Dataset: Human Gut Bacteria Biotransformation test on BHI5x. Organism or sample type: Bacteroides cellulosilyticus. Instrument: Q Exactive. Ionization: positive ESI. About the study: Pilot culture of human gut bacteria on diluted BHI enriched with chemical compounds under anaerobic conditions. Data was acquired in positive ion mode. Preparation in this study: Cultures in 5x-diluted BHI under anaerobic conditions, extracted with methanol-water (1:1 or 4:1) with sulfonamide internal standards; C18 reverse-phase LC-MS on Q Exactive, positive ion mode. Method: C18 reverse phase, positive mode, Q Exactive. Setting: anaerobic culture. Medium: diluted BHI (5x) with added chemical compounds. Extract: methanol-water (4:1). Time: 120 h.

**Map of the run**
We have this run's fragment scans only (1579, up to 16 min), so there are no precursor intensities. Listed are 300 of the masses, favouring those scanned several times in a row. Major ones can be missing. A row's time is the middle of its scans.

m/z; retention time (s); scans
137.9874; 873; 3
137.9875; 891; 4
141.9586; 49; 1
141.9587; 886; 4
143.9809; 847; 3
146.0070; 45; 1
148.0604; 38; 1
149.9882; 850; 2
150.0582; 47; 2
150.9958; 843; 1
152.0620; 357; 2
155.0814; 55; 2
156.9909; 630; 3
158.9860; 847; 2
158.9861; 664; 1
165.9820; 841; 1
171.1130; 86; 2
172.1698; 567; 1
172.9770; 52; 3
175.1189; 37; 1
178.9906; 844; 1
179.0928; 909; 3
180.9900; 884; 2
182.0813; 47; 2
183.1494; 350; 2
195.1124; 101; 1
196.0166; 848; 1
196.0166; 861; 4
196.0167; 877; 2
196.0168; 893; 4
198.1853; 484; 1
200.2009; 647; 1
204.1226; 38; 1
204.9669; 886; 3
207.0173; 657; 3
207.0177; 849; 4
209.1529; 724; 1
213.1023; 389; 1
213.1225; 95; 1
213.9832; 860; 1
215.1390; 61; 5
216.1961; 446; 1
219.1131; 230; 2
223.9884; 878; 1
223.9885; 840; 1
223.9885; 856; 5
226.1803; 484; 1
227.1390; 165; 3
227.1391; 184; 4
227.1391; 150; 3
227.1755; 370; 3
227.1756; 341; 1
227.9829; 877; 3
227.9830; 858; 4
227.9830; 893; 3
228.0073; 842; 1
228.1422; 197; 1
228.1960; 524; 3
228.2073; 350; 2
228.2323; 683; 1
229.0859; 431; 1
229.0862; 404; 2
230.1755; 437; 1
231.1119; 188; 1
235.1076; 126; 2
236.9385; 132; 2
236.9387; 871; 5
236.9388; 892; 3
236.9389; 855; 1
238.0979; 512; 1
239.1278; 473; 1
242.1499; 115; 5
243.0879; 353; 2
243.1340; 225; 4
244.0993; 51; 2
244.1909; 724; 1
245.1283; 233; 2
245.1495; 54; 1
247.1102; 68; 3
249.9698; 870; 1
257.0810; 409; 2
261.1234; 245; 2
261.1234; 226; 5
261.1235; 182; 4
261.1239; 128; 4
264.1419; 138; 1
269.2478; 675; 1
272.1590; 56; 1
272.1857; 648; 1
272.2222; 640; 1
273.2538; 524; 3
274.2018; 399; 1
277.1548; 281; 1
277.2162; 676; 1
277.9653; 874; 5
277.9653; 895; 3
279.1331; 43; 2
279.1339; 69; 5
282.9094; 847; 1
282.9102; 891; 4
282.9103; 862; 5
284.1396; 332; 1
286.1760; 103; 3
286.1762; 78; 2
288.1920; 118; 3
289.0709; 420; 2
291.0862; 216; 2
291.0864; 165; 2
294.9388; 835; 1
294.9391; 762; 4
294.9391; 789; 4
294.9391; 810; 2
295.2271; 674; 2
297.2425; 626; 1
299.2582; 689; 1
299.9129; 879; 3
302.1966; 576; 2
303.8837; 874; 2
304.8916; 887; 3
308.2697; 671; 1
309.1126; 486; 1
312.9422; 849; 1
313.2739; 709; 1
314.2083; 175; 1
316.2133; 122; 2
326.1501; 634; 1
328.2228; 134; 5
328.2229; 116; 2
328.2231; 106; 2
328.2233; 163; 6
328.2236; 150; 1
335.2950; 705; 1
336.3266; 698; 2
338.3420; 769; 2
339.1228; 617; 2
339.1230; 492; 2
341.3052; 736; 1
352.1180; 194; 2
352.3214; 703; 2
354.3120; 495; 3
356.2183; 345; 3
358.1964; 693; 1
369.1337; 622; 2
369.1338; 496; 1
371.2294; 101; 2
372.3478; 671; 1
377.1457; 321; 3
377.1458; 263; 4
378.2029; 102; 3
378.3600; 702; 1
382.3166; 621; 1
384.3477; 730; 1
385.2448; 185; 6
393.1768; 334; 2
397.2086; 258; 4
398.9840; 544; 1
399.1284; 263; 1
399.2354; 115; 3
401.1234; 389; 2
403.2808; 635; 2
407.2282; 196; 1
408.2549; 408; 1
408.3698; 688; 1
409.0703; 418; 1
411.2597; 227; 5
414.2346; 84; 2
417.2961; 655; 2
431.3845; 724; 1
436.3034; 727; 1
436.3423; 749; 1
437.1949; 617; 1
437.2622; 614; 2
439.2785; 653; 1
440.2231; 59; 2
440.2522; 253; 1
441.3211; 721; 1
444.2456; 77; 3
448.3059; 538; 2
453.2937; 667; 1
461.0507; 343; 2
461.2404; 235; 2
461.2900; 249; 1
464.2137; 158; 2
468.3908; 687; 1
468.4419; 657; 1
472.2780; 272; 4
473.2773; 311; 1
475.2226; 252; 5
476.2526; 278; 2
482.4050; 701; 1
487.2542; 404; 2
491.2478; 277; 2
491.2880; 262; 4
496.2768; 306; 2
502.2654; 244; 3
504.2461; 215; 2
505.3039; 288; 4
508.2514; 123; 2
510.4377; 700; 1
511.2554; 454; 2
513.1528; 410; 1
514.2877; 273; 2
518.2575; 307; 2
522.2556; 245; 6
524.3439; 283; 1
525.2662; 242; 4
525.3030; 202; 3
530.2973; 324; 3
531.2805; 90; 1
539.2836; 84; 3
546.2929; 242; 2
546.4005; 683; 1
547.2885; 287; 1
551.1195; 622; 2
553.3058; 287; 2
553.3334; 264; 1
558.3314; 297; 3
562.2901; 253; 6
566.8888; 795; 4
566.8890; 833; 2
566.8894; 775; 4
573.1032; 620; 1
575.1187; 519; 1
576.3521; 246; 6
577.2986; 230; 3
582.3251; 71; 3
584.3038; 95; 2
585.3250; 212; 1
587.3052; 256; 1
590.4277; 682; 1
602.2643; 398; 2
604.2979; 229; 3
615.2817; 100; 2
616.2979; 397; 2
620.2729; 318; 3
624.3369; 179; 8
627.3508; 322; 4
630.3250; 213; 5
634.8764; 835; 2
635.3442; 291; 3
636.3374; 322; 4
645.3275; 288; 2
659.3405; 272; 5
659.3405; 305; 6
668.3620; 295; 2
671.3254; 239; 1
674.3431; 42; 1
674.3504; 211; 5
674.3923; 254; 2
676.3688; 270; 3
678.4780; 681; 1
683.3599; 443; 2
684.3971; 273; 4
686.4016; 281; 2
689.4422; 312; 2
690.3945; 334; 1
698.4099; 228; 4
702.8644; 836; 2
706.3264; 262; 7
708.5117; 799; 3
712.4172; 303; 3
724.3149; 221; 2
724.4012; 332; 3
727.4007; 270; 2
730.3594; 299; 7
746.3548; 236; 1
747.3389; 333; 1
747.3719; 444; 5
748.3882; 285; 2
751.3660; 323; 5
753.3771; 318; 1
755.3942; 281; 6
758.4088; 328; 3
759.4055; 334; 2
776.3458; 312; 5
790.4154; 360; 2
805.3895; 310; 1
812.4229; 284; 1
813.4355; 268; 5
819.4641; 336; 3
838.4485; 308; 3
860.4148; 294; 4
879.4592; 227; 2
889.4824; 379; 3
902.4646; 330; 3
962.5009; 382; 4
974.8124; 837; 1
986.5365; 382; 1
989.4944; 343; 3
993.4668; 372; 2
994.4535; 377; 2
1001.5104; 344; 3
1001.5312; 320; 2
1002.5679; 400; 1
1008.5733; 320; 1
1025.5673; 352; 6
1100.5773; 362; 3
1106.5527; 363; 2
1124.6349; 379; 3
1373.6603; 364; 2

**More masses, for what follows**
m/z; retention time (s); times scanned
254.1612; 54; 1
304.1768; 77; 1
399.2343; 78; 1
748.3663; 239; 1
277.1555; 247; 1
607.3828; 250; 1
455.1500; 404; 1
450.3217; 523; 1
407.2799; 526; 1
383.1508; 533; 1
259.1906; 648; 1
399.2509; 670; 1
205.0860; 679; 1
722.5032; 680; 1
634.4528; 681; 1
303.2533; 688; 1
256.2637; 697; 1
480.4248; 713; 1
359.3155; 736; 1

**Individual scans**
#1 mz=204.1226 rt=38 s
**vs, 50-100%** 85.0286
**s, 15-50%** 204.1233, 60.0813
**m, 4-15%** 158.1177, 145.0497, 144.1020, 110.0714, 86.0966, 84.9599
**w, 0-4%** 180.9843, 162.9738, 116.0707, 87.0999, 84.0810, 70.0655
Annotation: Best structure, with high confidence: Acetylcarnitine, CC(=O)OC(CC(=O)O)C[N+](C)(C)C (C9H18NO4, [M]+).
Peaks:
204.1233 = C9H18NO4+ precursor
158.1177 = C8H16NO2+ (CH2O2 lost)
145.0497 = C6H9O4+ (*CC(CC(=O)O)OC(C)=O)
144.1020 = C7H14NO2+ (C2H4O2 lost)
86.0966 = C5H12N+
85.0286 = C4H5O2+ acylcarnitine marker
60.0813 = C3H10N+ protonated trimethylamine
Candidates for C9H18NO4 [M]+, with the chance of each:
Acetylcarnitine, CC(=O)OC(CC(=O)O)C[N+](C)(C)C, p=0.98
none of these, p=0.02

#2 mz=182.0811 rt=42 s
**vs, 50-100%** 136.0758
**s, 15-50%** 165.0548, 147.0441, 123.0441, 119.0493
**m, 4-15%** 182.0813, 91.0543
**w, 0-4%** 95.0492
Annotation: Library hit: Tyrosine; C9H11NO3; [M+H]+; NC(Cc1ccc(O)cc1)C(=O)O. Compound class: Organic acids and derivatives > Carboxylic acids and derivatives.
Peaks:
182.0813 = C9H12NO3+ precursor
165.0548 = C9H9O3+ (NH3 lost)
147.0441 = C9H7O2+ (H2O + NH3 lost)
136.0758 = C8H10NO+ (CH2O2 lost)
123.0441 = C7H7O2+ (C2H5NO lost)
119.0493 = C8H7O+ (CH5NO2 lost)
95.0492 = C6H7O+ (C3H5NO2 lost)
91.0543 = C7H7+ (C2H5NO3 lost)

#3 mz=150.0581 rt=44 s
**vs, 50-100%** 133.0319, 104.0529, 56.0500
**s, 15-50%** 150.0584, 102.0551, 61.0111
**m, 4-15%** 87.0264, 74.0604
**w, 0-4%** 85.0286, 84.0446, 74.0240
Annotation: Level 2: Methionine | C5H11NO2S | [M+H]+ | S(C)CCC(N)C(=O)O. (Organic acids and derivatives > Carboxylic acids and derivatives).
Peaks:
150.0584 = C5H12NO2S+ precursor
133.0319 = C5H9O2S+ (NH3 lost)
104.0529 = C4H10NS+ (CH2O2 lost)
102.0551 = C4H8NO2+ (CH4S lost)
87.0264 = C4H7S+ (CH5NO2 lost)
85.0286 = C4H5O2+
84.0446 = C4H6NO+
74.0604 = C3H8NO+ (C2H4OS lost)
74.0240 = C2H4NO2+ (C3H8S lost)
61.0111 = C2H5S+ (C3H7NO2 lost)
56.0500 = C3H6N+ (C2H6O2S lost)

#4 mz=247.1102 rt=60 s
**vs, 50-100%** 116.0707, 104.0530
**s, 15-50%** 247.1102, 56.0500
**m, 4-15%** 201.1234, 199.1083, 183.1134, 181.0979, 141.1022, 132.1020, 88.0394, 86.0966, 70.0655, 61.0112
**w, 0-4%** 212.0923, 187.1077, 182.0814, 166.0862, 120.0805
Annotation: Likely Methionylproline, CSCCC(N)C(=O)N1CCCC1C(=O)O or a close isomer (C10H18N2O3S, [M+H]+). Class: Carboxylic acids and derivatives.
Peaks:
247.1102 = C10H19N2O3S+ precursor
201.1234 = C9H17N2O3+ (CH2S lost)
199.1083 = C9H15N2O3+ (CH4S lost)
183.1134 = C9H15N2O2+ (CH4OS lost)
181.0979 = C9H13N2O2+
141.1022 = C7H13N2O+
132.1020 = C6H14NO2+
116.0707 = C5H10NO2+
104.0530 = C4H10NS+
88.0394 = C3H6NO2+
86.0966 = C5H12N+
70.0655 = C4H8N+
61.0112 = C2H5S+
56.0500 = C3H6N+

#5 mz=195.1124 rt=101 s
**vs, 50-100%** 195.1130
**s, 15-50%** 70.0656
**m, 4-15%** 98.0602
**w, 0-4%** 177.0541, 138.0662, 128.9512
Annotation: Tentatively O=C1C2CCCN2C(=O)C2CCCN12 or a related isomer (C10H14N2O2, [M+H]+). Class: Carboxylic acids and derivatives.
Peaks:
195.1130 = C10H15N2O2+ precursor
98.0602 = C5H8NO+ (C5H7NO lost)
70.0656 = C4H8N+

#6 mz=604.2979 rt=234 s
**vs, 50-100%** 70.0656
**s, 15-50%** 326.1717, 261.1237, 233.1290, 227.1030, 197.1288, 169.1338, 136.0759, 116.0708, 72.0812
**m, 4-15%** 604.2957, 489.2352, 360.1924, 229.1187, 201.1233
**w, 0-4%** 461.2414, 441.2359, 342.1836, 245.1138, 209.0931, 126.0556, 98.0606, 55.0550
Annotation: Tentatively beta-casochemotide-1, CC(C)C(NC(=O)C1CCCN1C(=O)C(N)Cc1ccc(O)cc1)C(=O)NC(CCC(=O)O)C(=O)N1CCCC1C(=O)O or a related isomer (C29H41N5O9, [M+H]+). Class: Polypeptides.
Peaks:
604.2957 = C29H42N5O9+ precursor
489.2352 = C24H33N4O7+
360.1924 = C19H26N3O4+
326.1717 = C15H24N3O5+
261.1237 = C14H17N2O3+
233.1290 = C13H17N2O2+
229.1187 = C10H17N2O4+
227.1030 = C10H15N2O4+
201.1233 = C9H17N2O3+
197.1288 = C10H17N2O2+
169.1338 = C9H17N2O+
136.0759 = C8H10NO+
116.0708 = C5H10NO2+
72.0812 = C4H10N+
70.0656 = C4H8N+

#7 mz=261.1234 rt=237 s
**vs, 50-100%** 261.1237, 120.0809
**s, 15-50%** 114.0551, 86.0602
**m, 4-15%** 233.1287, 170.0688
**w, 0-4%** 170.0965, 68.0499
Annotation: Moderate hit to cyclo(Phe-4-Hyp), O=C1NC(Cc2ccccc2)C(=O)N2CC(O)CC12; C14H16N2O3 as [M+H]+. The formula is firmer than the structure. The spectrum does not separate it from cyclo(-L-Phe-D-6-Hyp) (O=C1C(Cc2ccccc2)NC(=O)C2(O)CCCN12). Belongs to Organic acids and derivatives > Carboxylic acids and derivatives.
Peaks:
261.1237 = C14H17N2O3+ precursor
233.1287 = C13H17N2O2+ (CO lost)
120.0809 = C8H10N+
114.0551 = C5H8NO2+

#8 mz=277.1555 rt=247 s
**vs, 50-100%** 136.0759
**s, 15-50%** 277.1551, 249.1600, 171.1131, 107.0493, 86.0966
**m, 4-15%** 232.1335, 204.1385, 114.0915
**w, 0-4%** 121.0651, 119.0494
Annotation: [M+H]+ of Cyclo(Tyr-Leu) (C15H20N2O3); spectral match. CC(C)CC1NC(=O)C(Cc2ccc(O)cc2)NC1=O Regioisomers cannot be ruled out by MS2. Compound class: Organic acids and derivatives > Carboxylic acids and derivatives.
Peaks:
277.1551 = C15H21N2O3+ precursor
249.1600 = C14H21N2O2+ (CO lost)
232.1335 = C14H18NO2+ (CH3NO lost)
204.1385 = C13H18NO+ (C2H3NO2 lost)
171.1131 = C8H15N2O2+
136.0759 = C8H10NO+
121.0651 = C8H9O+
119.0494 = C8H7O+
114.0915 = C6H12NO+
107.0493 = C7H7O+
86.0966 = C5H12N+

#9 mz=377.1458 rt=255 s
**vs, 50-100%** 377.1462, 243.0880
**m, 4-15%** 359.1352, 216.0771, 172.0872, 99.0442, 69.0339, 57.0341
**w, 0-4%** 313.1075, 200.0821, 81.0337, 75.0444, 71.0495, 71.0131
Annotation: Neutral formula C17H20N4O6 ([M+H]+); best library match Riboflavin, SMILES Cc1cc2nc3c(O)nc(=O)nc-3n(CC(O)C(O)C(O)CO)c2cc1C. Isomers are not excluded. (Organoheterocyclic compounds > Pteridines and derivatives).
Peaks:
377.1462 = C17H21N4O6+ precursor
359.1352 = C17H19N4O5+ (H2O lost)
243.0880 = C12H11N4O2+ (*n1c2nc(=O)nc(O)c-2nc2cc(C)c(C)cc21)
216.0771 = C11H10N3O2+
200.0821 = C11H10N3O+
172.0872 = C10H10N3+
99.0442 = C5H7O2+
81.0337 = C5H5O+
75.0444 = C3H7O2+
71.0495 = C4H7O+
71.0131 = C3H3O2+
69.0339 = C4H5O+
57.0341 = C3H5O+

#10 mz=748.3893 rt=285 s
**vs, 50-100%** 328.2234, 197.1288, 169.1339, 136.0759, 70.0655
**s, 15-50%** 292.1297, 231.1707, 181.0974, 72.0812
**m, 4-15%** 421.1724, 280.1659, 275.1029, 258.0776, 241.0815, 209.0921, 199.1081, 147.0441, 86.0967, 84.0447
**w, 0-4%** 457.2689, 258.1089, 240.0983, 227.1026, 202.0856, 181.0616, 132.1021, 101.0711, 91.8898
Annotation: Tentatively CC(C)CC(NC(=O)C(NC(=O)C1CCCN1C(=O)C(CCC(=O)O)NC(=O)C(CCC(N)=O)NC(=O)C(N)Cc1ccc(O)cc1)C(C)C)C(=O)O or a related isomer (C35H53N7O11, [M+H]+). Class: Carboxylic acids and derivatives.
Peaks:
328.2234 = C16H30N3O4+
292.1297 = C14H18N3O4+
280.1659 = C14H22N3O3+
275.1029 = C14H15N2O4+
258.0776 = C15H8N5+
241.0815 = C10H13N2O5+
231.1707 = C11H23N2O3+
209.0921 = C10H13N2O3+
199.1081 = C9H15N2O3+
197.1288 = C10H17N2O2+
181.0974 = C9H13N2O2+
169.1339 = C9H17N2O+
147.0441 = C9H7O2+
136.0759 = C8H10NO+
86.0967 = C5H12N+
84.0447 = C4H6NO+
72.0812 = C4H10N+
70.0655 = C4H8N+

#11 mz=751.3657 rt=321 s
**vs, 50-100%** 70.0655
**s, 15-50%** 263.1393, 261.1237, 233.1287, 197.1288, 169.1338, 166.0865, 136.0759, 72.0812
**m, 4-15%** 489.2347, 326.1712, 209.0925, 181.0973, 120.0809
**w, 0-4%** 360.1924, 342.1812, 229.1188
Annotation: Tentatively CC(C)C(NC(=O)C1CCCN1C(=O)C(N)Cc1ccc(O)cc1)C(=O)NC(CCC(=O)O)C(=O)N1CCCC1C(=O)NC(Cc1ccccc1)C(=O)O or a related isomer (C38H50N6O10, [M+H]+). Class: Carboxylic acids and derivatives.
Peaks:
489.2347 = C24H33N4O7+
326.1712 = C15H24N3O5+
263.1393 = C14H19N2O3+
261.1237 = C14H17N2O3+
233.1287 = C13H17N2O2+
209.0925 = C10H13N2O3+
197.1288 = C10H17N2O2+
181.0973 = C9H13N2O2+
169.1338 = C9H17N2O+
166.0865 = C9H12NO2+
136.0759 = C8H10NO+
120.0809 = C8H10N+
72.0812 = C4H10N+
70.0655 = C4H8N+

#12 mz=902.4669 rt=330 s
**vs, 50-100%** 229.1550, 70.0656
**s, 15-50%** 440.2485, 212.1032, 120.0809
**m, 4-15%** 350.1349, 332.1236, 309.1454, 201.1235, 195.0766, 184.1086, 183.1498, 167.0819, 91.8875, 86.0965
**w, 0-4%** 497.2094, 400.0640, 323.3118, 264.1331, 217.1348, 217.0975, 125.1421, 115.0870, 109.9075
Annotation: Tentatively CCC(C)C(NC(=O)C1CCCN1C(=O)C(CC(N)=O)NC(=O)C1CCCN1C(=O)C(NC(=O)C(CC(=O)O)NC(=O)C(CO)NC(=O)C(N)Cc1ccccc1)C(C)CC)C(=O)O or a related isomer (C42H63N9O13, [M+H]+). Class: Peptidomimetics.
Peaks:
440.2485 = C19H38NO10+
350.1349 = C16H20N3O6+
332.1236 = C16H18N3O5+
229.1550 = C11H21N2O3+
212.1032 = C9H14N3O3+
201.1235 = C9H17N2O3+
195.0766 = C9H11N2O3+
184.1086 = C8H14N3O2+
183.1498 = C10H19N2O+
167.0819 = C8H11N2O2+
120.0809 = C8H10N+
86.0965 = C5H12N+
70.0656 = C4H8N+
Candidates for C42H63N9O13 [M+H]+, with the chance of each:
CCC(C)C(NC(=O)C1CCCN1C(=O)C(CC(N)=O)NC(=O)C1CCCN1C(=O)C(NC(=O)C(CC(=O)O)NC(=O)C(CO)NC(=O)C(N)Cc1ccccc1)C(C)CC)C(=O)O, p=0.28
CCC(C)C(NC(=O)C(CC(=O)O)NC(=O)C(CO)NC(=O)C(N)Cc1ccccc1)C(=O)N1CCCC1C(=O)NC(CC(N)=O)C(=O)N1CCCC1C(=O)NC(CC(C)C)C(=O)O (in silico), p=0.03
none of these, p=0.69

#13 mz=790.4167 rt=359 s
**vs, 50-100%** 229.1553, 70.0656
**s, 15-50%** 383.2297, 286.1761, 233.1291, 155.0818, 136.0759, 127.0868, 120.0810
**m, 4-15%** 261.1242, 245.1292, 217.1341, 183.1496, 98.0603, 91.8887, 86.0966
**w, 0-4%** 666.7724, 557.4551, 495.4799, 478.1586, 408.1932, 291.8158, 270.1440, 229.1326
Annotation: Tentatively CCC(C)C(NC(=O)C1CCCN1C(=O)CNC(=O)C1CCCN1C(=O)C(Cc1ccccc1)NC(=O)C1CCCN1C(=O)C(N)Cc1ccc(O)cc1)C(=O)O or a related isomer (C41H55N7O9, [M+H]+).
Peaks:
383.2297 = C18H31N4O5+
286.1761 = C13H24N3O4+
261.1242 = C14H17N2O3+
245.1292 = C14H17N2O2+
233.1291 = C13H17N2O2+
229.1553 = C11H21N2O3+
217.1341 = C13H17N2O+
183.1496 = C10H19N2O+
155.0818 = C7H11N2O2+
136.0759 = C8H10NO+
127.0868 = C6H11N2O+
120.0810 = C8H10N+
98.0603 = C5H8NO+
86.0966 = C5H12N+
70.0656 = C4H8N+

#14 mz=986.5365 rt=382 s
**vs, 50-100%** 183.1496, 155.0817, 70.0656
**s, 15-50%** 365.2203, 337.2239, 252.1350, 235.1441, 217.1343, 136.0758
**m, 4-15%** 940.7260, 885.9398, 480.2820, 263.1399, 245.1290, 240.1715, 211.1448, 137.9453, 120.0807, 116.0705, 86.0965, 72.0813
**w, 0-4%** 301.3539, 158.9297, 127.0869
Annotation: Tentatively CCC(C)C(NC(=O)C1CCCN1C(=O)CNC(=O)C1CCCN1C(=O)C(Cc1ccccc1)NC(=O)C1CCCN1C(=O)C(Cc1ccc(O)cc1)NC(=O)C(N)C(C)C)C(=O)N1CCCC1C(=O)O or a related isomer (C51H71N9O11, [M+H]+).
Peaks:
365.2203 = C19H25N8+
337.2239 = C17H29N4O3+
263.1399 = C14H19N2O3+
252.1350 = C12H18N3O3+
245.1290 = C14H17N2O2+
240.1715 = C12H22N3O2+
235.1441 = C13H19N2O2+
217.1343 = C13H17N2O+
211.1448 = C11H19N2O2+
183.1496 = C10H19N2O+
155.0817 = C7H11N2O2+
136.0758 = C8H10NO+
120.0807 = C8H10N+
116.0705 = C5H10NO2+
86.0965 = C5H12N+
72.0813 = C4H10N+
70.0656 = C4H8N+
Candidates for C51H71N9O11 [M+H]+, with the chance of each:
CCC(C)C(NC(=O)C1CCCN1C(=O)CNC(=O)C1CCCN1C(=O)C(Cc1ccccc1)NC(=O)C1CCCN1C(=O)C(Cc1ccc(O)cc1)NC(=O)C(N)C(C)C)C(=O)N1CCCC1C(=O)O, p=0.35
none of these, p=0.65

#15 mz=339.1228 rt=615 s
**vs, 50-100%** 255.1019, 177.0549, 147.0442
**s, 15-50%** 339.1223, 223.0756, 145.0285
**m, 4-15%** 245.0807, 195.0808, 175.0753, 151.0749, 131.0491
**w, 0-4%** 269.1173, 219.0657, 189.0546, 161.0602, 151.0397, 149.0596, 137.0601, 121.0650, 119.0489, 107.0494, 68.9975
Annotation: Putatively Demethoxycurcumin (C20H18O5, [M+H]+): COc1cc(C=CC(=O)CC(=O)C=Cc2ccc(O)cc2)ccc1O. (Phenylpropanoids and polyketides > Diarylheptanoids).
Peaks:
339.1223 = C20H19O5+ precursor
269.1173 = C17H17O3+ (C3H2O2 lost)
255.1019 = C16H15O3+ (C4H4O2 lost)
223.0756 = C15H11O2+
219.0657 = C12H11O4+ (*C(=O)CC(=O)C=Cc1ccc(O)c(OC)c1)
195.0808 = C14H11O+
189.0546 = C11H9O3+
177.0549 = C10H9O3+ feruloyl acylium
175.0753 = C11H11O2+
161.0602 = C10H9O2+ (*CC(=O)C=Cc1ccc(O)cc1)
151.0749 = C9H11O2+
151.0397 = C8H7O3+
149.0596 = C9H9O2+
147.0442 = C9H7O2+ coumaroyl acylium
145.0285 = C9H5O2+
137.0601 = C8H9O2+
131.0491 = C9H7O+
121.0650 = C8H9O+ (*C=Cc1ccc(O)cc1)
119.0489 = C8H7O+ (*C=Cc1ccc(O)cc1)
107.0494 = C7H7O+
68.9975 = C3HO2+

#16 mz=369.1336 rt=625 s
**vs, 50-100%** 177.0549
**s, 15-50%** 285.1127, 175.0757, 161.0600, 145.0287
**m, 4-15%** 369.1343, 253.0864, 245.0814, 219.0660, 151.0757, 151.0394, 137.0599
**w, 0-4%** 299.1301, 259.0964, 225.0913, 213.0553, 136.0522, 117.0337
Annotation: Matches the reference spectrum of curcumin. Formula C21H20O6, ion [M+H]+, structure COc1cc(C=CC(=O)CC(=O)C=Cc2ccc(O)c(OC)c2)ccc1O. Could also be COc1ccc(C=CC(=O)CC(=O)C=Cc2cccc(O)c2OC)cc1O. Compound class: Phenylpropanoids and polyketides / Diarylheptanoids.
Peaks:
369.1343 = C21H21O6+ precursor
285.1127 = C17H17O4+ (C4H4O2 lost)
259.0964 = C15H15O4+
253.0864 = C16H13O3+
245.0814 = C14H13O4+
225.0913 = C15H13O2+
219.0660 = C12H11O4+
213.0553 = C13H9O3+
177.0549 = C10H9O3+
175.0757 = C11H11O2+
161.0600 = C10H9O2+
151.0757 = C9H11O2+
151.0394 = C8H7O3+
145.0287 = C9H5O2+
137.0599 = C8H9O2+
117.0337 = C8H5O+

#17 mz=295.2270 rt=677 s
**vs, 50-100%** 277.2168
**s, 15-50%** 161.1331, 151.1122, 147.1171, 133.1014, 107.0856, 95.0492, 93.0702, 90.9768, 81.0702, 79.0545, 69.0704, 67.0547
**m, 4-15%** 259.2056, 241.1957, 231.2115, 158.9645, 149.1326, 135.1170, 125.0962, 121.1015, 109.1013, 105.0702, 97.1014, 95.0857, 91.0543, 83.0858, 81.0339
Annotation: Tentatively the lipid FA 18:3;O (C18H30O3, [M+H]+).
Peaks:
277.2168 = C18H29O2+ (H2O lost)
259.2056 = C18H27O+ (2 H2O lost)
241.1957 = C18H25+ (3 H2O lost)
231.2115 = C17H27+ (CH2O2 + H2O lost)
161.1331 = C12H17+
151.1122 = C10H15O+
149.1326 = C11H17+
147.1171 = C11H15+
135.1170 = C10H15+
133.1014 = C10H13+
125.0962 = C8H13O+
121.1015 = C9H13+
109.1013 = C8H13+
107.0856 = C8H11+
105.0702 = C8H9+
97.1014 = C7H13+
95.0857 = C7H11+
95.0492 = C6H7O+
93.0702 = C7H9+
91.0543 = C7H7+
83.0858 = C6H11+
81.0702 = C6H9+
81.0339 = C5H5O+
79.0545 = C6H7+
69.0704 = C5H9+
67.0547 = C5H7+

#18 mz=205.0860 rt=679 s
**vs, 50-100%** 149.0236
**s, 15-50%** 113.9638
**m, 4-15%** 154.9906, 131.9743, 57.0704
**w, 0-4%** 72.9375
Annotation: [M+H-H2O]+ of C12H14O4, probably Monobutyl phthalate, CCCCOC(=O)c1ccccc1C(=O)O. Class: Benzene and substituted derivatives.
Peaks:
149.0236 = C8H5O3+ (*C(=O)c1ccccc1C(=O)O)
57.0704 = C4H9+ (*CCCC)
Candidates for C12H14O4 [M+H-H2O]+, with the chance of each:
Monobutyl phthalate, CCCCOC(=O)c1ccccc1C(=O)O, p=0.74
none of these, p=0.26

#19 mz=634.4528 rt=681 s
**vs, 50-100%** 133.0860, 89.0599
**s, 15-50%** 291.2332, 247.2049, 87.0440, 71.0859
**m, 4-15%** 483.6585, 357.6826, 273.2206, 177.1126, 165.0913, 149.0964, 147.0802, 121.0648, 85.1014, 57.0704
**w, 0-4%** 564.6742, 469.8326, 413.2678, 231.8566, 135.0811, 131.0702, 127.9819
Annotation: [M+NH4]+ of Nonoxynol-9 (C33H60O10); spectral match. CCCCCCCCCc1ccc(OCCOCCOCCOCCOCCOCCOCCOCCOCCO)cc1. Class: Benzenoids / Phenol ethers.
Peaks:
291.2332 = C19H31O2+ (*CCOCCOc1ccc(CCCCCCCCC)cc1)
177.1126 = C8H17O4+ (*CCOCCOCCOCCO)
165.0913 = C10H13O2+
149.0964 = C10H13O+
147.0802 = C10H11O+
135.0811 = C9H11O+
133.0860 = C6H13O3+ (*CCOCCOCCO)
131.0702 = C6H11O3+
121.0648 = C8H9O+
89.0599 = C4H9O2+ (*CCOCCO)
87.0440 = C4H7O2+
85.1014 = C6H13+ (*CCCCCC)
71.0859 = C5H11+ (*CCCCC)
57.0704 = C4H9+ (*CCCC)

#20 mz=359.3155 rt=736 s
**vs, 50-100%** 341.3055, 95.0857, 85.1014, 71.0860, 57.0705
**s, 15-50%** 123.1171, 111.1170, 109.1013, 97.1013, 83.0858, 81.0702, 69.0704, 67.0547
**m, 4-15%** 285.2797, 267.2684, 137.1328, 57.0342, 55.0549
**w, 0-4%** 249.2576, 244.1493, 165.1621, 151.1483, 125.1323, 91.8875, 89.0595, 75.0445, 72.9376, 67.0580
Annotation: [M+H]+ of MG 18:0, C21H42O4; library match, given at the level the spectrum supports. The spectrum gives chain length, not branching or attachment site. Belongs to monoacylglycerol.
Peaks:
341.3055 = C21H41O3+ (H2O lost)
285.2797 = C18H37O2+ (C3H6O2 lost)
267.2684 = C18H35O+ (C3H8O3 lost)
249.2576 = C18H33+
151.1483 = C11H19+
137.1328 = C10H17+
125.1323 = C9H17+
123.1171 = C9H15+
111.1170 = C8H15+
109.1013 = C8H13+
97.1013 = C7H13+
95.0857 = C7H11+
85.1014 = C6H13+
83.0858 = C6H11+
81.0702 = C6H9+
75.0445 = C3H7O2+
71.0860 = C5H11+
69.0704 = C5H9+
67.0547 = C5H7+
57.0705 = C4H9+
57.0342 = C3H5O+
55.0549 = C4H7+

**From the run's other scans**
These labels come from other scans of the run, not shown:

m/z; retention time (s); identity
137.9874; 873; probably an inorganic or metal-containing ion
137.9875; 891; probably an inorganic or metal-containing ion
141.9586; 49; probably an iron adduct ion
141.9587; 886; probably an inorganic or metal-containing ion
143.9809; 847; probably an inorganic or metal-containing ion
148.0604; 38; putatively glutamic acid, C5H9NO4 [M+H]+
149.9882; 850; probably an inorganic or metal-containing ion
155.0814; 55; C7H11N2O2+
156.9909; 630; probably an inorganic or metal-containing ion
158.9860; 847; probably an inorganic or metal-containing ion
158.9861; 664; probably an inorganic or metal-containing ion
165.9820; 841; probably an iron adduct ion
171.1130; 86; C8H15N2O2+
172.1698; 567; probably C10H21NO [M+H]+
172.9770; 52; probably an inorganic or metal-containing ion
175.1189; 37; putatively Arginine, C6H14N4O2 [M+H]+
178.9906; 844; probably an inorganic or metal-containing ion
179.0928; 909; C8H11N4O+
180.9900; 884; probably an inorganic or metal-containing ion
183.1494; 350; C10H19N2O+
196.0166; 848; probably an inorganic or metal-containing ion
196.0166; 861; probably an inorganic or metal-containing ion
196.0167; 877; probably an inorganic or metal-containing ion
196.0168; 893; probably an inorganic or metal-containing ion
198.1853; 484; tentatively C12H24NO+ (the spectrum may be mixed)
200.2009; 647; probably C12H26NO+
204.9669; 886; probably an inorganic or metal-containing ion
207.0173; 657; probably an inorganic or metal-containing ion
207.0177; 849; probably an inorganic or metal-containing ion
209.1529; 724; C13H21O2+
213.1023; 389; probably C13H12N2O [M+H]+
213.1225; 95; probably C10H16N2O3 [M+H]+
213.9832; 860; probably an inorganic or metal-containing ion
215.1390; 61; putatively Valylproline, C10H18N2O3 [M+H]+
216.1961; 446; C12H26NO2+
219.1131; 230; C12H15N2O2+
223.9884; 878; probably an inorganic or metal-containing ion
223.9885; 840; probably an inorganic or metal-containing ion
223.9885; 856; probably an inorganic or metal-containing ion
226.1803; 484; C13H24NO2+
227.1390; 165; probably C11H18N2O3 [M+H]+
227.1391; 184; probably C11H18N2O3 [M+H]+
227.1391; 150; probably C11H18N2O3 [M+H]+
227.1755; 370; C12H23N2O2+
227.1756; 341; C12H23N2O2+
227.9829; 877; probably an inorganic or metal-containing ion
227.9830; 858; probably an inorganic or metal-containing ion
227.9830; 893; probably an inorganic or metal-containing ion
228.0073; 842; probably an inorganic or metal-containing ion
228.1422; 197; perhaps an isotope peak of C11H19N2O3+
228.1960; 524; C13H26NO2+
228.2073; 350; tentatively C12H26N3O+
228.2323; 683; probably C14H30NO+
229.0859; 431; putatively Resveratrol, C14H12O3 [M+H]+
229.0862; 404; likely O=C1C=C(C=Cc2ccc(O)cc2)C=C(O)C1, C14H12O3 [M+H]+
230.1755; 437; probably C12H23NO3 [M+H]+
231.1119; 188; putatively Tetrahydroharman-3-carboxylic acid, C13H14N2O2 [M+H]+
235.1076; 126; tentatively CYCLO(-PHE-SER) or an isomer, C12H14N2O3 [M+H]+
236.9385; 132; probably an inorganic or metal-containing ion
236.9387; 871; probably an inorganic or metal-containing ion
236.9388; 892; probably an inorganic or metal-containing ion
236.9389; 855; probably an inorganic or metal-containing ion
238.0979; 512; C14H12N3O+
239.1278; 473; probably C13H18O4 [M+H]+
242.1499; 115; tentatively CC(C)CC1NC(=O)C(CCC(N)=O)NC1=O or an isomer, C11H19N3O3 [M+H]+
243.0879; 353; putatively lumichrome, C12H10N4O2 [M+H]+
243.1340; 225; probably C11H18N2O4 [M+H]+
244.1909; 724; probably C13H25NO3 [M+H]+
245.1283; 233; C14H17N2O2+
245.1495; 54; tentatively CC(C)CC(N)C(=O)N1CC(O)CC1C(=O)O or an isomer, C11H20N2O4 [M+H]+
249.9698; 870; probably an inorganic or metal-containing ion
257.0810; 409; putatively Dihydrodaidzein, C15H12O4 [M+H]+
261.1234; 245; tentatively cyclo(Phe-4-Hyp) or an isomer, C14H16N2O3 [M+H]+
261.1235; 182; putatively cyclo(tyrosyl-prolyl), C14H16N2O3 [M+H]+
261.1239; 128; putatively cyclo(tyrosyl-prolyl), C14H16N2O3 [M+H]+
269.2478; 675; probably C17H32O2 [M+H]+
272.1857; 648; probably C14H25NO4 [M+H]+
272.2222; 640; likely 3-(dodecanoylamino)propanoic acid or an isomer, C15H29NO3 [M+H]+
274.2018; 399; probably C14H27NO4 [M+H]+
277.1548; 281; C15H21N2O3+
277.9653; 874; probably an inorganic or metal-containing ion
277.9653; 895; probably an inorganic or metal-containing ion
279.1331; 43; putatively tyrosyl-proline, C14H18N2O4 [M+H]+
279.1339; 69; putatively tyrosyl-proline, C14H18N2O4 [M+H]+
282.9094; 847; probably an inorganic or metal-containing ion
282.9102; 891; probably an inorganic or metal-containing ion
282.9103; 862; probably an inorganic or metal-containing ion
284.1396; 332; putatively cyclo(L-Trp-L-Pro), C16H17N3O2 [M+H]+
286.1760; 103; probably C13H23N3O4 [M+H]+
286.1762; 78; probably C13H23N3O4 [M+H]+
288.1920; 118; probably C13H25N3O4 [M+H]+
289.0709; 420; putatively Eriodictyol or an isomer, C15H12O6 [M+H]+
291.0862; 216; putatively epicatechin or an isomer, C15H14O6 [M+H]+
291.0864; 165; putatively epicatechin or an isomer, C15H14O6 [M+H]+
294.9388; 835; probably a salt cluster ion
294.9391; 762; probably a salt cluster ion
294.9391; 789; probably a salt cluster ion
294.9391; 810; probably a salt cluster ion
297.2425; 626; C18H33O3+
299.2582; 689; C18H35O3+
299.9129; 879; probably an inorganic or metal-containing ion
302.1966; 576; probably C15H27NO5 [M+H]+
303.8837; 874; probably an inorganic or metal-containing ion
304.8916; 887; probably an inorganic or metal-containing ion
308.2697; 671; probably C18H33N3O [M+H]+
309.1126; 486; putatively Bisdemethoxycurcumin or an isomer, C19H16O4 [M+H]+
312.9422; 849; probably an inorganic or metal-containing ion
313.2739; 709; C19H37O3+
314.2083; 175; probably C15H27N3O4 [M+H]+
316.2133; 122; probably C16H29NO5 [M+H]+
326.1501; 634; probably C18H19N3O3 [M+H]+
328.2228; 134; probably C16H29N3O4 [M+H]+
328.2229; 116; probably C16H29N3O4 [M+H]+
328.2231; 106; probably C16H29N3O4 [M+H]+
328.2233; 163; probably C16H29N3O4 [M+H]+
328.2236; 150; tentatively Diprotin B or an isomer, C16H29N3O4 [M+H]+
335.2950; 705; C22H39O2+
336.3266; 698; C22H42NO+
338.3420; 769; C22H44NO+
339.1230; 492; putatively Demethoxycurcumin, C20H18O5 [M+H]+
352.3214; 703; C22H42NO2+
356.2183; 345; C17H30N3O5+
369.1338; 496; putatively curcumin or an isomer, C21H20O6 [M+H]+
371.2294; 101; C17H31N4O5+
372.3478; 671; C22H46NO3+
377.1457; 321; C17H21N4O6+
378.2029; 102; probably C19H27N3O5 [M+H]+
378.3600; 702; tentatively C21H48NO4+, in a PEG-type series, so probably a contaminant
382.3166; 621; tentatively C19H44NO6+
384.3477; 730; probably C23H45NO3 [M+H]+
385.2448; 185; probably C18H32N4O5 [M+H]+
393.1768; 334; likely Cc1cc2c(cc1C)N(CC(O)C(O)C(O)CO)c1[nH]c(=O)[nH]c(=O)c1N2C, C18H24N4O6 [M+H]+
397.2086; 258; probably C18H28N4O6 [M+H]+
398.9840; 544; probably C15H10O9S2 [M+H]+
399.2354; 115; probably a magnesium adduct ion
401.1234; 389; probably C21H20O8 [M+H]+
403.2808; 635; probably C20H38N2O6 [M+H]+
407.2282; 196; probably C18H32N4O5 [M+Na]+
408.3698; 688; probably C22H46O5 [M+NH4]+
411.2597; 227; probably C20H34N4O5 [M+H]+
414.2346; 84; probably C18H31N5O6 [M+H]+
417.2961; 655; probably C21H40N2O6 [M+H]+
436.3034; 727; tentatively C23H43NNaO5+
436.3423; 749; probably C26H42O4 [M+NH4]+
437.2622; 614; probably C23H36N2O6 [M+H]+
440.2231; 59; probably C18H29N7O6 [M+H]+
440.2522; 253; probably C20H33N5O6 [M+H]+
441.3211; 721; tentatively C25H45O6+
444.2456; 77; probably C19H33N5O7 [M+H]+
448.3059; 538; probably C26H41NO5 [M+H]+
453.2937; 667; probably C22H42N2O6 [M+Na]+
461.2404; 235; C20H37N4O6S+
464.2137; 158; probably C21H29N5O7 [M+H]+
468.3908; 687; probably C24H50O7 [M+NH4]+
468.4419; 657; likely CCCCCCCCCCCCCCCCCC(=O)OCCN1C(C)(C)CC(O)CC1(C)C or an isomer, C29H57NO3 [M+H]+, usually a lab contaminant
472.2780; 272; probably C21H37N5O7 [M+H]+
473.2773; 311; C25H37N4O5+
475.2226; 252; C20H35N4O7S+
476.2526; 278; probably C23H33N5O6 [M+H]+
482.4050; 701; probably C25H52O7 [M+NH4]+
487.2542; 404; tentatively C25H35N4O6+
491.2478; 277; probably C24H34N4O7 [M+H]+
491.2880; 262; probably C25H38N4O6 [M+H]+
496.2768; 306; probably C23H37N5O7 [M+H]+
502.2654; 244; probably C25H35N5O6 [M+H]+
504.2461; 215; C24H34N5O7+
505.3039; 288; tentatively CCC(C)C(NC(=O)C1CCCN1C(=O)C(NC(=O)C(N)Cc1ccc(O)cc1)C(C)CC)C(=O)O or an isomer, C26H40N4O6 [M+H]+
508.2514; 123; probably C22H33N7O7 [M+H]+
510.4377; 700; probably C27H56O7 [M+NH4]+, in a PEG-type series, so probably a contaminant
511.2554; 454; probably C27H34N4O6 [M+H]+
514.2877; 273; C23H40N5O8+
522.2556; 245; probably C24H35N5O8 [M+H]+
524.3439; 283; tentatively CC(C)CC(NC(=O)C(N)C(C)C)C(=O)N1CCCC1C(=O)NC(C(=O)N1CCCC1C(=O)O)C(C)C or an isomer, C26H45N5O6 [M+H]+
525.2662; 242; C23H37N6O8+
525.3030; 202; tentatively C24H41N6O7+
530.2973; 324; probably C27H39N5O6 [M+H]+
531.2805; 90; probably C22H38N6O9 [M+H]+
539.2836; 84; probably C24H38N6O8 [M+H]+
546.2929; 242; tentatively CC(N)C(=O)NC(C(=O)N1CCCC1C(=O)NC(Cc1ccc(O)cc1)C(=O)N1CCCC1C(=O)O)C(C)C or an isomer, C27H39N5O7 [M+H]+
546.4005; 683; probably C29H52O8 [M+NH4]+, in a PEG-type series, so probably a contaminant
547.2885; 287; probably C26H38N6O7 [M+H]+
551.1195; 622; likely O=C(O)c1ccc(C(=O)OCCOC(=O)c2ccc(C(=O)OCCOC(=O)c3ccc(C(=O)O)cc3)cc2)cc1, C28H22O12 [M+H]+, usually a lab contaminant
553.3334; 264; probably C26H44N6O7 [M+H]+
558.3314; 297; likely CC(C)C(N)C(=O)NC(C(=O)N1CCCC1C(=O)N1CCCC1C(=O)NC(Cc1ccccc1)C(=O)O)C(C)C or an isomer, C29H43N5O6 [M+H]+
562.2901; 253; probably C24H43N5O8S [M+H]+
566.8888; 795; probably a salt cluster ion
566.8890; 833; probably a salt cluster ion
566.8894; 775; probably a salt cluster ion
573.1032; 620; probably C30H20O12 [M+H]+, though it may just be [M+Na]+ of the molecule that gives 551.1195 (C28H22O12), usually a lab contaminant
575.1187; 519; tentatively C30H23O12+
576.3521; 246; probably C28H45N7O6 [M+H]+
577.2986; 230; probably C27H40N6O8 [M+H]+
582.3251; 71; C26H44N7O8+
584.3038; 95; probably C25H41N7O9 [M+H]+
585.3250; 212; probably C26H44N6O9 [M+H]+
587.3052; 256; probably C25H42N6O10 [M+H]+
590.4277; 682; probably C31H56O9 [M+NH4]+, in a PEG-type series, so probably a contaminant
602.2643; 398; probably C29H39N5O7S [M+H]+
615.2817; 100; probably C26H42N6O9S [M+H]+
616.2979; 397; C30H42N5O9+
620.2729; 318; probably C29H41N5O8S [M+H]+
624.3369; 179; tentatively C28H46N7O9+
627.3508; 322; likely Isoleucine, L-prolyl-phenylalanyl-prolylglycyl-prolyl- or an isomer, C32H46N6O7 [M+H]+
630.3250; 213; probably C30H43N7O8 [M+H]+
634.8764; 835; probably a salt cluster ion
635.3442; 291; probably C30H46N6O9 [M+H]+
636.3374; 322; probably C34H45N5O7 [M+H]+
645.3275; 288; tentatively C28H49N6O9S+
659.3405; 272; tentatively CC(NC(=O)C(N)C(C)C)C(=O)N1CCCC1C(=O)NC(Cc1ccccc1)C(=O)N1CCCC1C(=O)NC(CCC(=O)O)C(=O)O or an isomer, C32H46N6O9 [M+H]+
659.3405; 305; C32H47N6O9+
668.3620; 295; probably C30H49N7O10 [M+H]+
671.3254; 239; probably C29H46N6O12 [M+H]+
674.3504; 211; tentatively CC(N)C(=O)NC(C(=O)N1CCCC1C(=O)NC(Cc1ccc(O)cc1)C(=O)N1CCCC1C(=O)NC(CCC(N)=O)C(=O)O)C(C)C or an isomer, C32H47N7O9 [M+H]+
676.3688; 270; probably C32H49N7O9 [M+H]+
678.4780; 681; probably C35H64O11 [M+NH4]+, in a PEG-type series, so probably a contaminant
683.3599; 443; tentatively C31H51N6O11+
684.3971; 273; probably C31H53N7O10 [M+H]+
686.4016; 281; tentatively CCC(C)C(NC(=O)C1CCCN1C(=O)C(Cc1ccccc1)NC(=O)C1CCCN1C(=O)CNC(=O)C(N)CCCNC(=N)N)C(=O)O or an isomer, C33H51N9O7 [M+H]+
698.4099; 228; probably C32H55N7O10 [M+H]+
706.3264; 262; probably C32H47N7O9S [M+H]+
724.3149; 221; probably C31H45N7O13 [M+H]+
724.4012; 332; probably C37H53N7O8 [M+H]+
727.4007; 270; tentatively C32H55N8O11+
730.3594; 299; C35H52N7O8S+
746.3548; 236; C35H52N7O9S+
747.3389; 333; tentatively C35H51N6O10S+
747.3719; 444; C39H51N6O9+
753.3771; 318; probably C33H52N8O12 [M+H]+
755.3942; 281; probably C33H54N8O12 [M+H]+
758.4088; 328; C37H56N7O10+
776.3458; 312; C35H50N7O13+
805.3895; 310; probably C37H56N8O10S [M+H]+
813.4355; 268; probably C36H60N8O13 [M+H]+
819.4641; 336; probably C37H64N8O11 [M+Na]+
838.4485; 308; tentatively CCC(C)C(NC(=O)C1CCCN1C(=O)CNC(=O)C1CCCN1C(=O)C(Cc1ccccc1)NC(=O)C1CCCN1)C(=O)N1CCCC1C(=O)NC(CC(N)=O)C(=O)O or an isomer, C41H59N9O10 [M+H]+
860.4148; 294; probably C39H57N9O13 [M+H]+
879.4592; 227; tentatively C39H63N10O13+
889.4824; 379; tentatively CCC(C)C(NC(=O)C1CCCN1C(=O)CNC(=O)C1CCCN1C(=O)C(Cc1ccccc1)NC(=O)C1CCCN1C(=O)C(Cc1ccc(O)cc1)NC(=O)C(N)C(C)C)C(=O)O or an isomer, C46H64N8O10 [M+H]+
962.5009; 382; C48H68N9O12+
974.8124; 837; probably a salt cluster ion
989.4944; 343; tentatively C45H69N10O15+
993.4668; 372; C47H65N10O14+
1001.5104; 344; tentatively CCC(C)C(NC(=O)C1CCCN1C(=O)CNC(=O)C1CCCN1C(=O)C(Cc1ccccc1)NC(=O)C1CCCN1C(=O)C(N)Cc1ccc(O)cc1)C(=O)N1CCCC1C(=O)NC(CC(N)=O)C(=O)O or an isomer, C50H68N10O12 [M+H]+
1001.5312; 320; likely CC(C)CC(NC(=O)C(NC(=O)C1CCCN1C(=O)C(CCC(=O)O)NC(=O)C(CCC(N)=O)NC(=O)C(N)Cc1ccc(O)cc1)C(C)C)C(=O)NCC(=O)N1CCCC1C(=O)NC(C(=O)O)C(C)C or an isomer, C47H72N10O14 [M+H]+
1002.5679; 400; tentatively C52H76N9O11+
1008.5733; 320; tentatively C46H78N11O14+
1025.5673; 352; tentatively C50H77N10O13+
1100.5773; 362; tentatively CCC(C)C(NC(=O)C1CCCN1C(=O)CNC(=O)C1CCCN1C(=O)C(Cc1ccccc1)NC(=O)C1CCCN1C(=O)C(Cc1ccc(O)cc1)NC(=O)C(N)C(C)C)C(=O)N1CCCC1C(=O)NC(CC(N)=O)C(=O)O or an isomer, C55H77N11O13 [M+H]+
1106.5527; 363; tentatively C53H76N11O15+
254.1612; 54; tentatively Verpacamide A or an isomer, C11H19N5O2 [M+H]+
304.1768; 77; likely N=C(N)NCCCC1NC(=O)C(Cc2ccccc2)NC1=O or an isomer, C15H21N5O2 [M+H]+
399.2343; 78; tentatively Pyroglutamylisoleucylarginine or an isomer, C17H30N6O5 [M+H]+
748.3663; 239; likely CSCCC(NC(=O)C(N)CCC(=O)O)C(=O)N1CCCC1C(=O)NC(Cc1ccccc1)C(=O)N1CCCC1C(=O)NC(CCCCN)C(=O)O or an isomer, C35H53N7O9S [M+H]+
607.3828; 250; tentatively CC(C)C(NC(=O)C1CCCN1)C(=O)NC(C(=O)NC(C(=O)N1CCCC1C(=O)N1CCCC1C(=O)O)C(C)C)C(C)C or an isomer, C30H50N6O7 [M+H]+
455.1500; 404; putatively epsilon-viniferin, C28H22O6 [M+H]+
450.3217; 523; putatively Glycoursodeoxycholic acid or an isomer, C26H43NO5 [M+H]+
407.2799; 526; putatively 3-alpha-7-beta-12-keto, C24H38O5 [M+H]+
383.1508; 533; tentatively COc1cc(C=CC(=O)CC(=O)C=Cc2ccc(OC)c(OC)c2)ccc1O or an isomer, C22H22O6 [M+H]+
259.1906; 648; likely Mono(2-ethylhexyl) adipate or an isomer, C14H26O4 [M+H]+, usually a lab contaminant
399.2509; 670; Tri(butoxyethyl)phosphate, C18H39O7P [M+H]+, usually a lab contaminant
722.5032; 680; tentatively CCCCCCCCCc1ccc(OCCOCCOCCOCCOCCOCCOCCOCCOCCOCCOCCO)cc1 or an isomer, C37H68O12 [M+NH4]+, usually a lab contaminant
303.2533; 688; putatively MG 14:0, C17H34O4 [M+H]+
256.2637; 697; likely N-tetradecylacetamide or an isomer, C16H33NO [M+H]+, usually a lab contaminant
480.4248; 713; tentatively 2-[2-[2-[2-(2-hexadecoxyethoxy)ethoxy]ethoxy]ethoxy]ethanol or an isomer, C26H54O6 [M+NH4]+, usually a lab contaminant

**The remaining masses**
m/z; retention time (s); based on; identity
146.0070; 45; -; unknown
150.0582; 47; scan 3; putatively Methionine, C5H11NO2S [M+H]+
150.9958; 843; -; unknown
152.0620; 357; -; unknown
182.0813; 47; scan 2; putatively Tyrosine, C9H11NO3 [M+H]+
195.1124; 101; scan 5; tentatively O=C1C2CCCN2C(=O)C2CCCN12 or an isomer, C10H14N2O2 [M+H]+
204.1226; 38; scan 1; Acetylcarnitine, C9H18NO4 [M]+
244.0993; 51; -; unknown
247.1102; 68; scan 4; likely Methionylproline or an isomer, C10H18N2O3S [M+H]+
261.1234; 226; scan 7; tentatively cyclo(Phe-4-Hyp) or an isomer, C14H16N2O3 [M+H]+
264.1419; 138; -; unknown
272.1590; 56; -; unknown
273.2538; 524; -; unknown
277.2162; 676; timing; probably [M+H-H2O]+ of the molecule that gives 295.2271 (tentatively FA 18:3;O)
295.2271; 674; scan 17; tentatively FA 18:3;O, C18H30O3 [M+H]+
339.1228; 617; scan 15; putatively Demethoxycurcumin, C20H18O5 [M+H]+
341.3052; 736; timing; probably [M+H-H2O]+ of the molecule that gives 359.3155 (putatively MG 18:0)
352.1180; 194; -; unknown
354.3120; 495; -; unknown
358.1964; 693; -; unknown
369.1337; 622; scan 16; putatively curcumin or an isomer, C21H20O6 [M+H]+
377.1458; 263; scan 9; putatively Riboflavin, C17H20N4O6 [M+H]+
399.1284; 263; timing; probably [M+Na]+ of the molecule that gives 377.1458 (putatively Riboflavin)
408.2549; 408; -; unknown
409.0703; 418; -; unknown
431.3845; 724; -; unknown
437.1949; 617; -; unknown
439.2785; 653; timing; probably [M+Na]+ of the molecule that gives 417.2961 (C21H40N2O6)
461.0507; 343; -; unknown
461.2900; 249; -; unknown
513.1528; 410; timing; probably [2M+H]+ of the molecule that gives 257.0810 (putatively Dihydrodaidzein)
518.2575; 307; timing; probably [M+Na]+ of the molecule that gives 496.2768 (C23H37N5O7)
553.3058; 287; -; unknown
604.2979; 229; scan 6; tentatively beta-casochemotide-1 or an isomer, C29H41N5O9 [M+H]+
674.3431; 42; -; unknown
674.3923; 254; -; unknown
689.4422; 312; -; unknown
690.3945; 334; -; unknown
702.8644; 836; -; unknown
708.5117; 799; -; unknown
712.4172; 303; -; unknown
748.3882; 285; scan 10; tentatively CC(C)CC(NC(=O)C(NC(=O)C1CCCN1C(=O)C(CCC(=O)O)NC(=O)C(CCC(N)=O)NC(=O)C(N)Cc1ccc(O)cc1)C(C)C)C(=O)O or an isomer, C35H53N7O11 [M+H]+
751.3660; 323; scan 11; tentatively CC(C)C(NC(=O)C1CCCN1C(=O)C(N)Cc1ccc(O)cc1)C(=O)NC(CCC(=O)O)C(=O)N1CCCC1C(=O)NC(Cc1ccccc1)C(=O)O or an isomer, C38H50N6O10 [M+H]+
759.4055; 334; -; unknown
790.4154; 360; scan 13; tentatively CCC(C)C(NC(=O)C1CCCN1C(=O)CNC(=O)C1CCCN1C(=O)C(Cc1ccccc1)NC(=O)C1CCCN1C(=O)C(N)Cc1ccc(O)cc1)C(=O)O or an isomer, C41H55N7O9 [M+H]+
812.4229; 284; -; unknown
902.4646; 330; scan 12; tentatively CCC(C)C(NC(=O)C1CCCN1C(=O)C(CC(N)=O)NC(=O)C1CCCN1C(=O)C(NC(=O)C(CC(=O)O)NC(=O)C(CO)NC(=O)C(N)Cc1ccccc1)C(C)CC)C(=O)O or an isomer, C42H63N9O13 [M+H]+
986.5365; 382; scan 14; tentatively CCC(C)C(NC(=O)C1CCCN1C(=O)CNC(=O)C1CCCN1C(=O)C(Cc1ccccc1)NC(=O)C1CCCN1C(=O)C(Cc1ccc(O)cc1)NC(=O)C(N)C(C)C)C(=O)N1CCCC1C(=O)O or an isomer, C51H71N9O11 [M+H]+
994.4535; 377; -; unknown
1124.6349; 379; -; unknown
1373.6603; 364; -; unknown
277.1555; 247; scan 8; putatively Cyclo(Tyr-Leu) or an isomer, C15H20N2O3 [M+H]+
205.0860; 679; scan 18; likely Monobutyl phthalate, C12H14O4 [M+H-H2O]+, usually a lab contaminant
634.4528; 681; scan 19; putatively Nonoxynol-9, C33H60O10 [M+NH4]+, usually a lab contaminant
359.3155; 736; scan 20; putatively MG 18:0, C21H42O4 [M+H]+

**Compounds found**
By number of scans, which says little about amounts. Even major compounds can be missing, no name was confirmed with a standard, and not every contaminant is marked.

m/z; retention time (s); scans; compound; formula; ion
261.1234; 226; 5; tentatively cyclo(Phe-4-Hyp) or an isomer; C14H16N2O3; [M+H]+
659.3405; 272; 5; tentatively CC(NC(=O)C(N)C(C)C)C(=O)N1CCCC1C(=O)NC(Cc1ccccc1)C(=O)N1CCCC1C(=O)NC(CCC(=O)O)C(=O)O or an isomer; C32H46N6O9; [M+H]+
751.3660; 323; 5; tentatively CC(C)C(NC(=O)C1CCCN1C(=O)C(N)Cc1ccc(O)cc1)C(=O)NC(CCC(=O)O)C(=O)N1CCCC1C(=O)NC(Cc1ccccc1)C(=O)O or an isomer; C38H50N6O10; [M+H]+
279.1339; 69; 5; putatively tyrosyl-proline; C14H18N2O4; [M+H]+
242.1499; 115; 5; tentatively CC(C)CC1NC(=O)C(CCC(N)=O)NC1=O or an isomer; C11H19N3O3; [M+H]+
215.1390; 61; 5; putatively Valylproline; C10H18N2O3; [M+H]+
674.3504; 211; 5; tentatively CC(N)C(=O)NC(C(=O)N1CCCC1C(=O)NC(Cc1ccc(O)cc1)C(=O)N1CCCC1C(=O)NC(CCC(N)=O)C(=O)O)C(C)C or an isomer; C32H47N7O9; [M+H]+
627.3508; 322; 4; likely Isoleucine, L-prolyl-phenylalanyl-prolylglycyl-prolyl- or an isomer; C32H46N6O7; [M+H]+
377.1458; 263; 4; putatively Riboflavin; C17H20N4O6; [M+H]+
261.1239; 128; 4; putatively cyclo(tyrosyl-prolyl); C14H16N2O3; [M+H]+
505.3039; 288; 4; tentatively CCC(C)C(NC(=O)C1CCCN1C(=O)C(NC(=O)C(N)Cc1ccc(O)cc1)C(C)CC)C(=O)O or an isomer; C26H40N4O6; [M+H]+
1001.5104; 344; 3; tentatively CCC(C)C(NC(=O)C1CCCN1C(=O)CNC(=O)C1CCCN1C(=O)C(Cc1ccccc1)NC(=O)C1CCCN1C(=O)C(N)Cc1ccc(O)cc1)C(=O)N1CCCC1C(=O)NC(CC(N)=O)C(=O)O or an isomer; C50H68N10O12; [M+H]+
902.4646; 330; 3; tentatively CCC(C)C(NC(=O)C1CCCN1C(=O)C(CC(N)=O)NC(=O)C1CCCN1C(=O)C(NC(=O)C(CC(=O)O)NC(=O)C(CO)NC(=O)C(N)Cc1ccccc1)C(C)CC)C(=O)O or an isomer; C42H63N9O13; [M+H]+
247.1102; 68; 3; likely Methionylproline or an isomer; C10H18N2O3S; [M+H]+
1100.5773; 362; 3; tentatively CCC(C)C(NC(=O)C1CCCN1C(=O)CNC(=O)C1CCCN1C(=O)C(Cc1ccccc1)NC(=O)C1CCCN1C(=O)C(Cc1ccc(O)cc1)NC(=O)C(N)C(C)C)C(=O)N1CCCC1C(=O)NC(CC(N)=O)C(=O)O or an isomer; C55H77N11O13; [M+H]+
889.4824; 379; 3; tentatively CCC(C)C(NC(=O)C1CCCN1C(=O)CNC(=O)C1CCCN1C(=O)C(Cc1ccccc1)NC(=O)C1CCCN1C(=O)C(Cc1ccc(O)cc1)NC(=O)C(N)C(C)C)C(=O)O or an isomer; C46H64N8O10; [M+H]+
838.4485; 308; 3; tentatively CCC(C)C(NC(=O)C1CCCN1C(=O)CNC(=O)C1CCCN1C(=O)C(Cc1ccccc1)NC(=O)C1CCCN1)C(=O)N1CCCC1C(=O)NC(CC(N)=O)C(=O)O or an isomer; C41H59N9O10; [M+H]+
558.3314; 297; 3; likely CC(C)C(N)C(=O)NC(C(=O)N1CCCC1C(=O)N1CCCC1C(=O)NC(Cc1ccccc1)C(=O)O)C(C)C or an isomer; C29H43N5O6; [M+H]+
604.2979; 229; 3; tentatively beta-casochemotide-1 or an isomer; C29H41N5O9; [M+H]+
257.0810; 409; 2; putatively Dihydrodaidzein; C15H12O4; [M+H]+
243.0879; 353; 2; putatively lumichrome; C12H10N4O2; [M+H]+
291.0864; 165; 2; putatively epicatechin or an isomer; C15H14O6; [M+H]+
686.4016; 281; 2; tentatively CCC(C)C(NC(=O)C1CCCN1C(=O)C(Cc1ccccc1)NC(=O)C1CCCN1C(=O)CNC(=O)C(N)CCCNC(=N)N)C(=O)O or an isomer; C33H51N9O7; [M+H]+
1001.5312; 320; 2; likely CC(C)CC(NC(=O)C(NC(=O)C1CCCN1C(=O)C(CCC(=O)O)NC(=O)C(CCC(N)=O)NC(=O)C(N)Cc1ccc(O)cc1)C(C)C)C(=O)NCC(=O)N1CCCC1C(=O)NC(C(=O)O)C(C)C or an isomer; C47H72N10O14; [M+H]+
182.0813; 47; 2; putatively Tyrosine; C9H11NO3; [M+H]+
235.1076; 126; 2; tentatively CYCLO(-PHE-SER) or an isomer; C12H14N2O3; [M+H]+
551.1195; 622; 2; likely O=C(O)c1ccc(C(=O)OCCOC(=O)c2ccc(C(=O)OCCOC(=O)c3ccc(C(=O)O)cc3)cc2)cc1, usually a lab contaminant; C28H22O12; [M+H]+
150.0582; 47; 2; putatively Methionine; C5H11NO2S; [M+H]+
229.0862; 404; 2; likely O=C1C=C(C=Cc2ccc(O)cc2)C=C(O)C1; C14H12O3; [M+H]+
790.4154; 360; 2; tentatively CCC(C)C(NC(=O)C1CCCN1C(=O)CNC(=O)C1CCCN1C(=O)C(Cc1ccccc1)NC(=O)C1CCCN1C(=O)C(N)Cc1ccc(O)cc1)C(=O)O or an isomer; C41H55N7O9; [M+H]+
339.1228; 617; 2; putatively Demethoxycurcumin; C20H18O5; [M+H]+
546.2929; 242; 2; tentatively CC(N)C(=O)NC(C(=O)N1CCCC1C(=O)NC(Cc1ccc(O)cc1)C(=O)N1CCCC1C(=O)O)C(C)C or an isomer; C27H39N5O7; [M+H]+
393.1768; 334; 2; likely Cc1cc2c(cc1C)N(CC(O)C(O)C(O)CO)c1[nH]c(=O)[nH]c(=O)c1N2C; C18H24N4O6; [M+H]+
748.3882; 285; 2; tentatively CC(C)CC(NC(=O)C(NC(=O)C1CCCN1C(=O)C(CCC(=O)O)NC(=O)C(CCC(N)=O)NC(=O)C(N)Cc1ccc(O)cc1)C(C)C)C(=O)O or an isomer; C35H53N7O11; [M+H]+
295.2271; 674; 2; tentatively FA 18:3;O; C18H30O3; [M+H]+
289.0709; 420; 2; putatively Eriodictyol or an isomer; C15H12O6; [M+H]+
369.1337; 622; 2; putatively curcumin or an isomer; C21H20O6; [M+H]+
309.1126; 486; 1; putatively Bisdemethoxycurcumin or an isomer; C19H16O4; [M+H]+
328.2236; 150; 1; tentatively Diprotin B or an isomer; C16H29N3O4; [M+H]+
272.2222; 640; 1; likely 3-(dodecanoylamino)propanoic acid or an isomer; C15H29NO3; [M+H]+
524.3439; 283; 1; tentatively CC(C)CC(NC(=O)C(N)C(C)C)C(=O)N1CCCC1C(=O)NC(C(=O)N1CCCC1C(=O)O)C(C)C or an isomer; C26H45N5O6; [M+H]+
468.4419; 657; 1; likely CCCCCCCCCCCCCCCCCC(=O)OCCN1C(C)(C)CC(O)CC1(C)C or an isomer, usually a lab contaminant; C29H57NO3; [M+H]+
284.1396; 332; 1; putatively cyclo(L-Trp-L-Pro); C16H17N3O2; [M+H]+
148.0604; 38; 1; putatively glutamic acid; C5H9NO4; [M+H]+
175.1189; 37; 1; putatively Arginine; C6H14N4O2; [M+H]+
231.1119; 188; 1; putatively Tetrahydroharman-3-carboxylic acid; C13H14N2O2; [M+H]+
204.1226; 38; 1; Acetylcarnitine; C9H18NO4; [M]+
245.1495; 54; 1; tentatively CC(C)CC(N)C(=O)N1CC(O)CC1C(=O)O or an isomer; C11H20N2O4; [M+H]+
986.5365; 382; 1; tentatively CCC(C)C(NC(=O)C1CCCN1C(=O)CNC(=O)C1CCCN1C(=O)C(Cc1ccccc1)NC(=O)C1CCCN1C(=O)C(Cc1ccc(O)cc1)NC(=O)C(N)C(C)C)C(=O)N1CCCC1C(=O)O or an isomer; C51H71N9O11; [M+H]+
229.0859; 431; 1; putatively Resveratrol; C14H12O3; [M+H]+
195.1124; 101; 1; tentatively O=C1C2CCCN2C(=O)C2CCCN12 or an isomer; C10H14N2O2; [M+H]+
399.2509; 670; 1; Tri(butoxyethyl)phosphate, usually a lab contaminant; C18H39O7P; [M+H]+
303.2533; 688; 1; putatively MG 14:0; C17H34O4; [M+H]+
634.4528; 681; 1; putatively Nonoxynol-9, usually a lab contaminant; C33H60O10; [M+NH4]+
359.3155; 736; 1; putatively MG 18:0; C21H42O4; [M+H]+
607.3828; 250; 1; tentatively CC(C)C(NC(=O)C1CCCN1)C(=O)NC(C(=O)NC(C(=O)N1CCCC1C(=O)N1CCCC1C(=O)O)C(C)C)C(C)C or an isomer; C30H50N6O7; [M+H]+
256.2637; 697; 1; likely N-tetradecylacetamide or an isomer, usually a lab contaminant; C16H33NO; [M+H]+
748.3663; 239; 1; likely CSCCC(NC(=O)C(N)CCC(=O)O)C(=O)N1CCCC1C(=O)NC(Cc1ccccc1)C(=O)N1CCCC1C(=O)NC(CCCCN)C(=O)O or an isomer; C35H53N7O9S; [M+H]+
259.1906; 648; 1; likely Mono(2-ethylhexyl) adipate or an isomer, usually a lab contaminant; C14H26O4; [M+H]+
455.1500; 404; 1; putatively epsilon-viniferin; C28H22O6; [M+H]+
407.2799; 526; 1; putatively 3-alpha-7-beta-12-keto; C24H38O5; [M+H]+
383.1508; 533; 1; tentatively COc1cc(C=CC(=O)CC(=O)C=Cc2ccc(OC)c(OC)c2)ccc1O or an isomer; C22H22O6; [M+H]+
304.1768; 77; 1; likely N=C(N)NCCCC1NC(=O)C(Cc2ccccc2)NC1=O or an isomer; C15H21N5O2; [M+H]+
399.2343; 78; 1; tentatively Pyroglutamylisoleucylarginine or an isomer; C17H30N6O5; [M+H]+
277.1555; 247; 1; putatively Cyclo(Tyr-Leu) or an isomer; C15H20N2O3; [M+H]+
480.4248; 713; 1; tentatively 2-[2-[2-[2-(2-hexadecoxyethoxy)ethoxy]ethoxy]ethoxy]ethanol or an isomer, usually a lab contaminant; C26H54O6; [M+NH4]+
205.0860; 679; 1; likely Monobutyl phthalate, usually a lab contaminant; C12H14O4; [M+H-H2O]+
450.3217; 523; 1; putatively Glycoursodeoxycholic acid or an isomer; C26H43NO5; [M+H]+
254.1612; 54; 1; tentatively Verpacamide A or an isomer; C11H19N5O2; [M+H]+
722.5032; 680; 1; tentatively CCCCCCCCCc1ccc(OCCOCCOCCOCCOCCOCCOCCOCCOCCOCCOCCO)cc1 or an isomer, usually a lab contaminant; C37H68O12; [M+NH4]+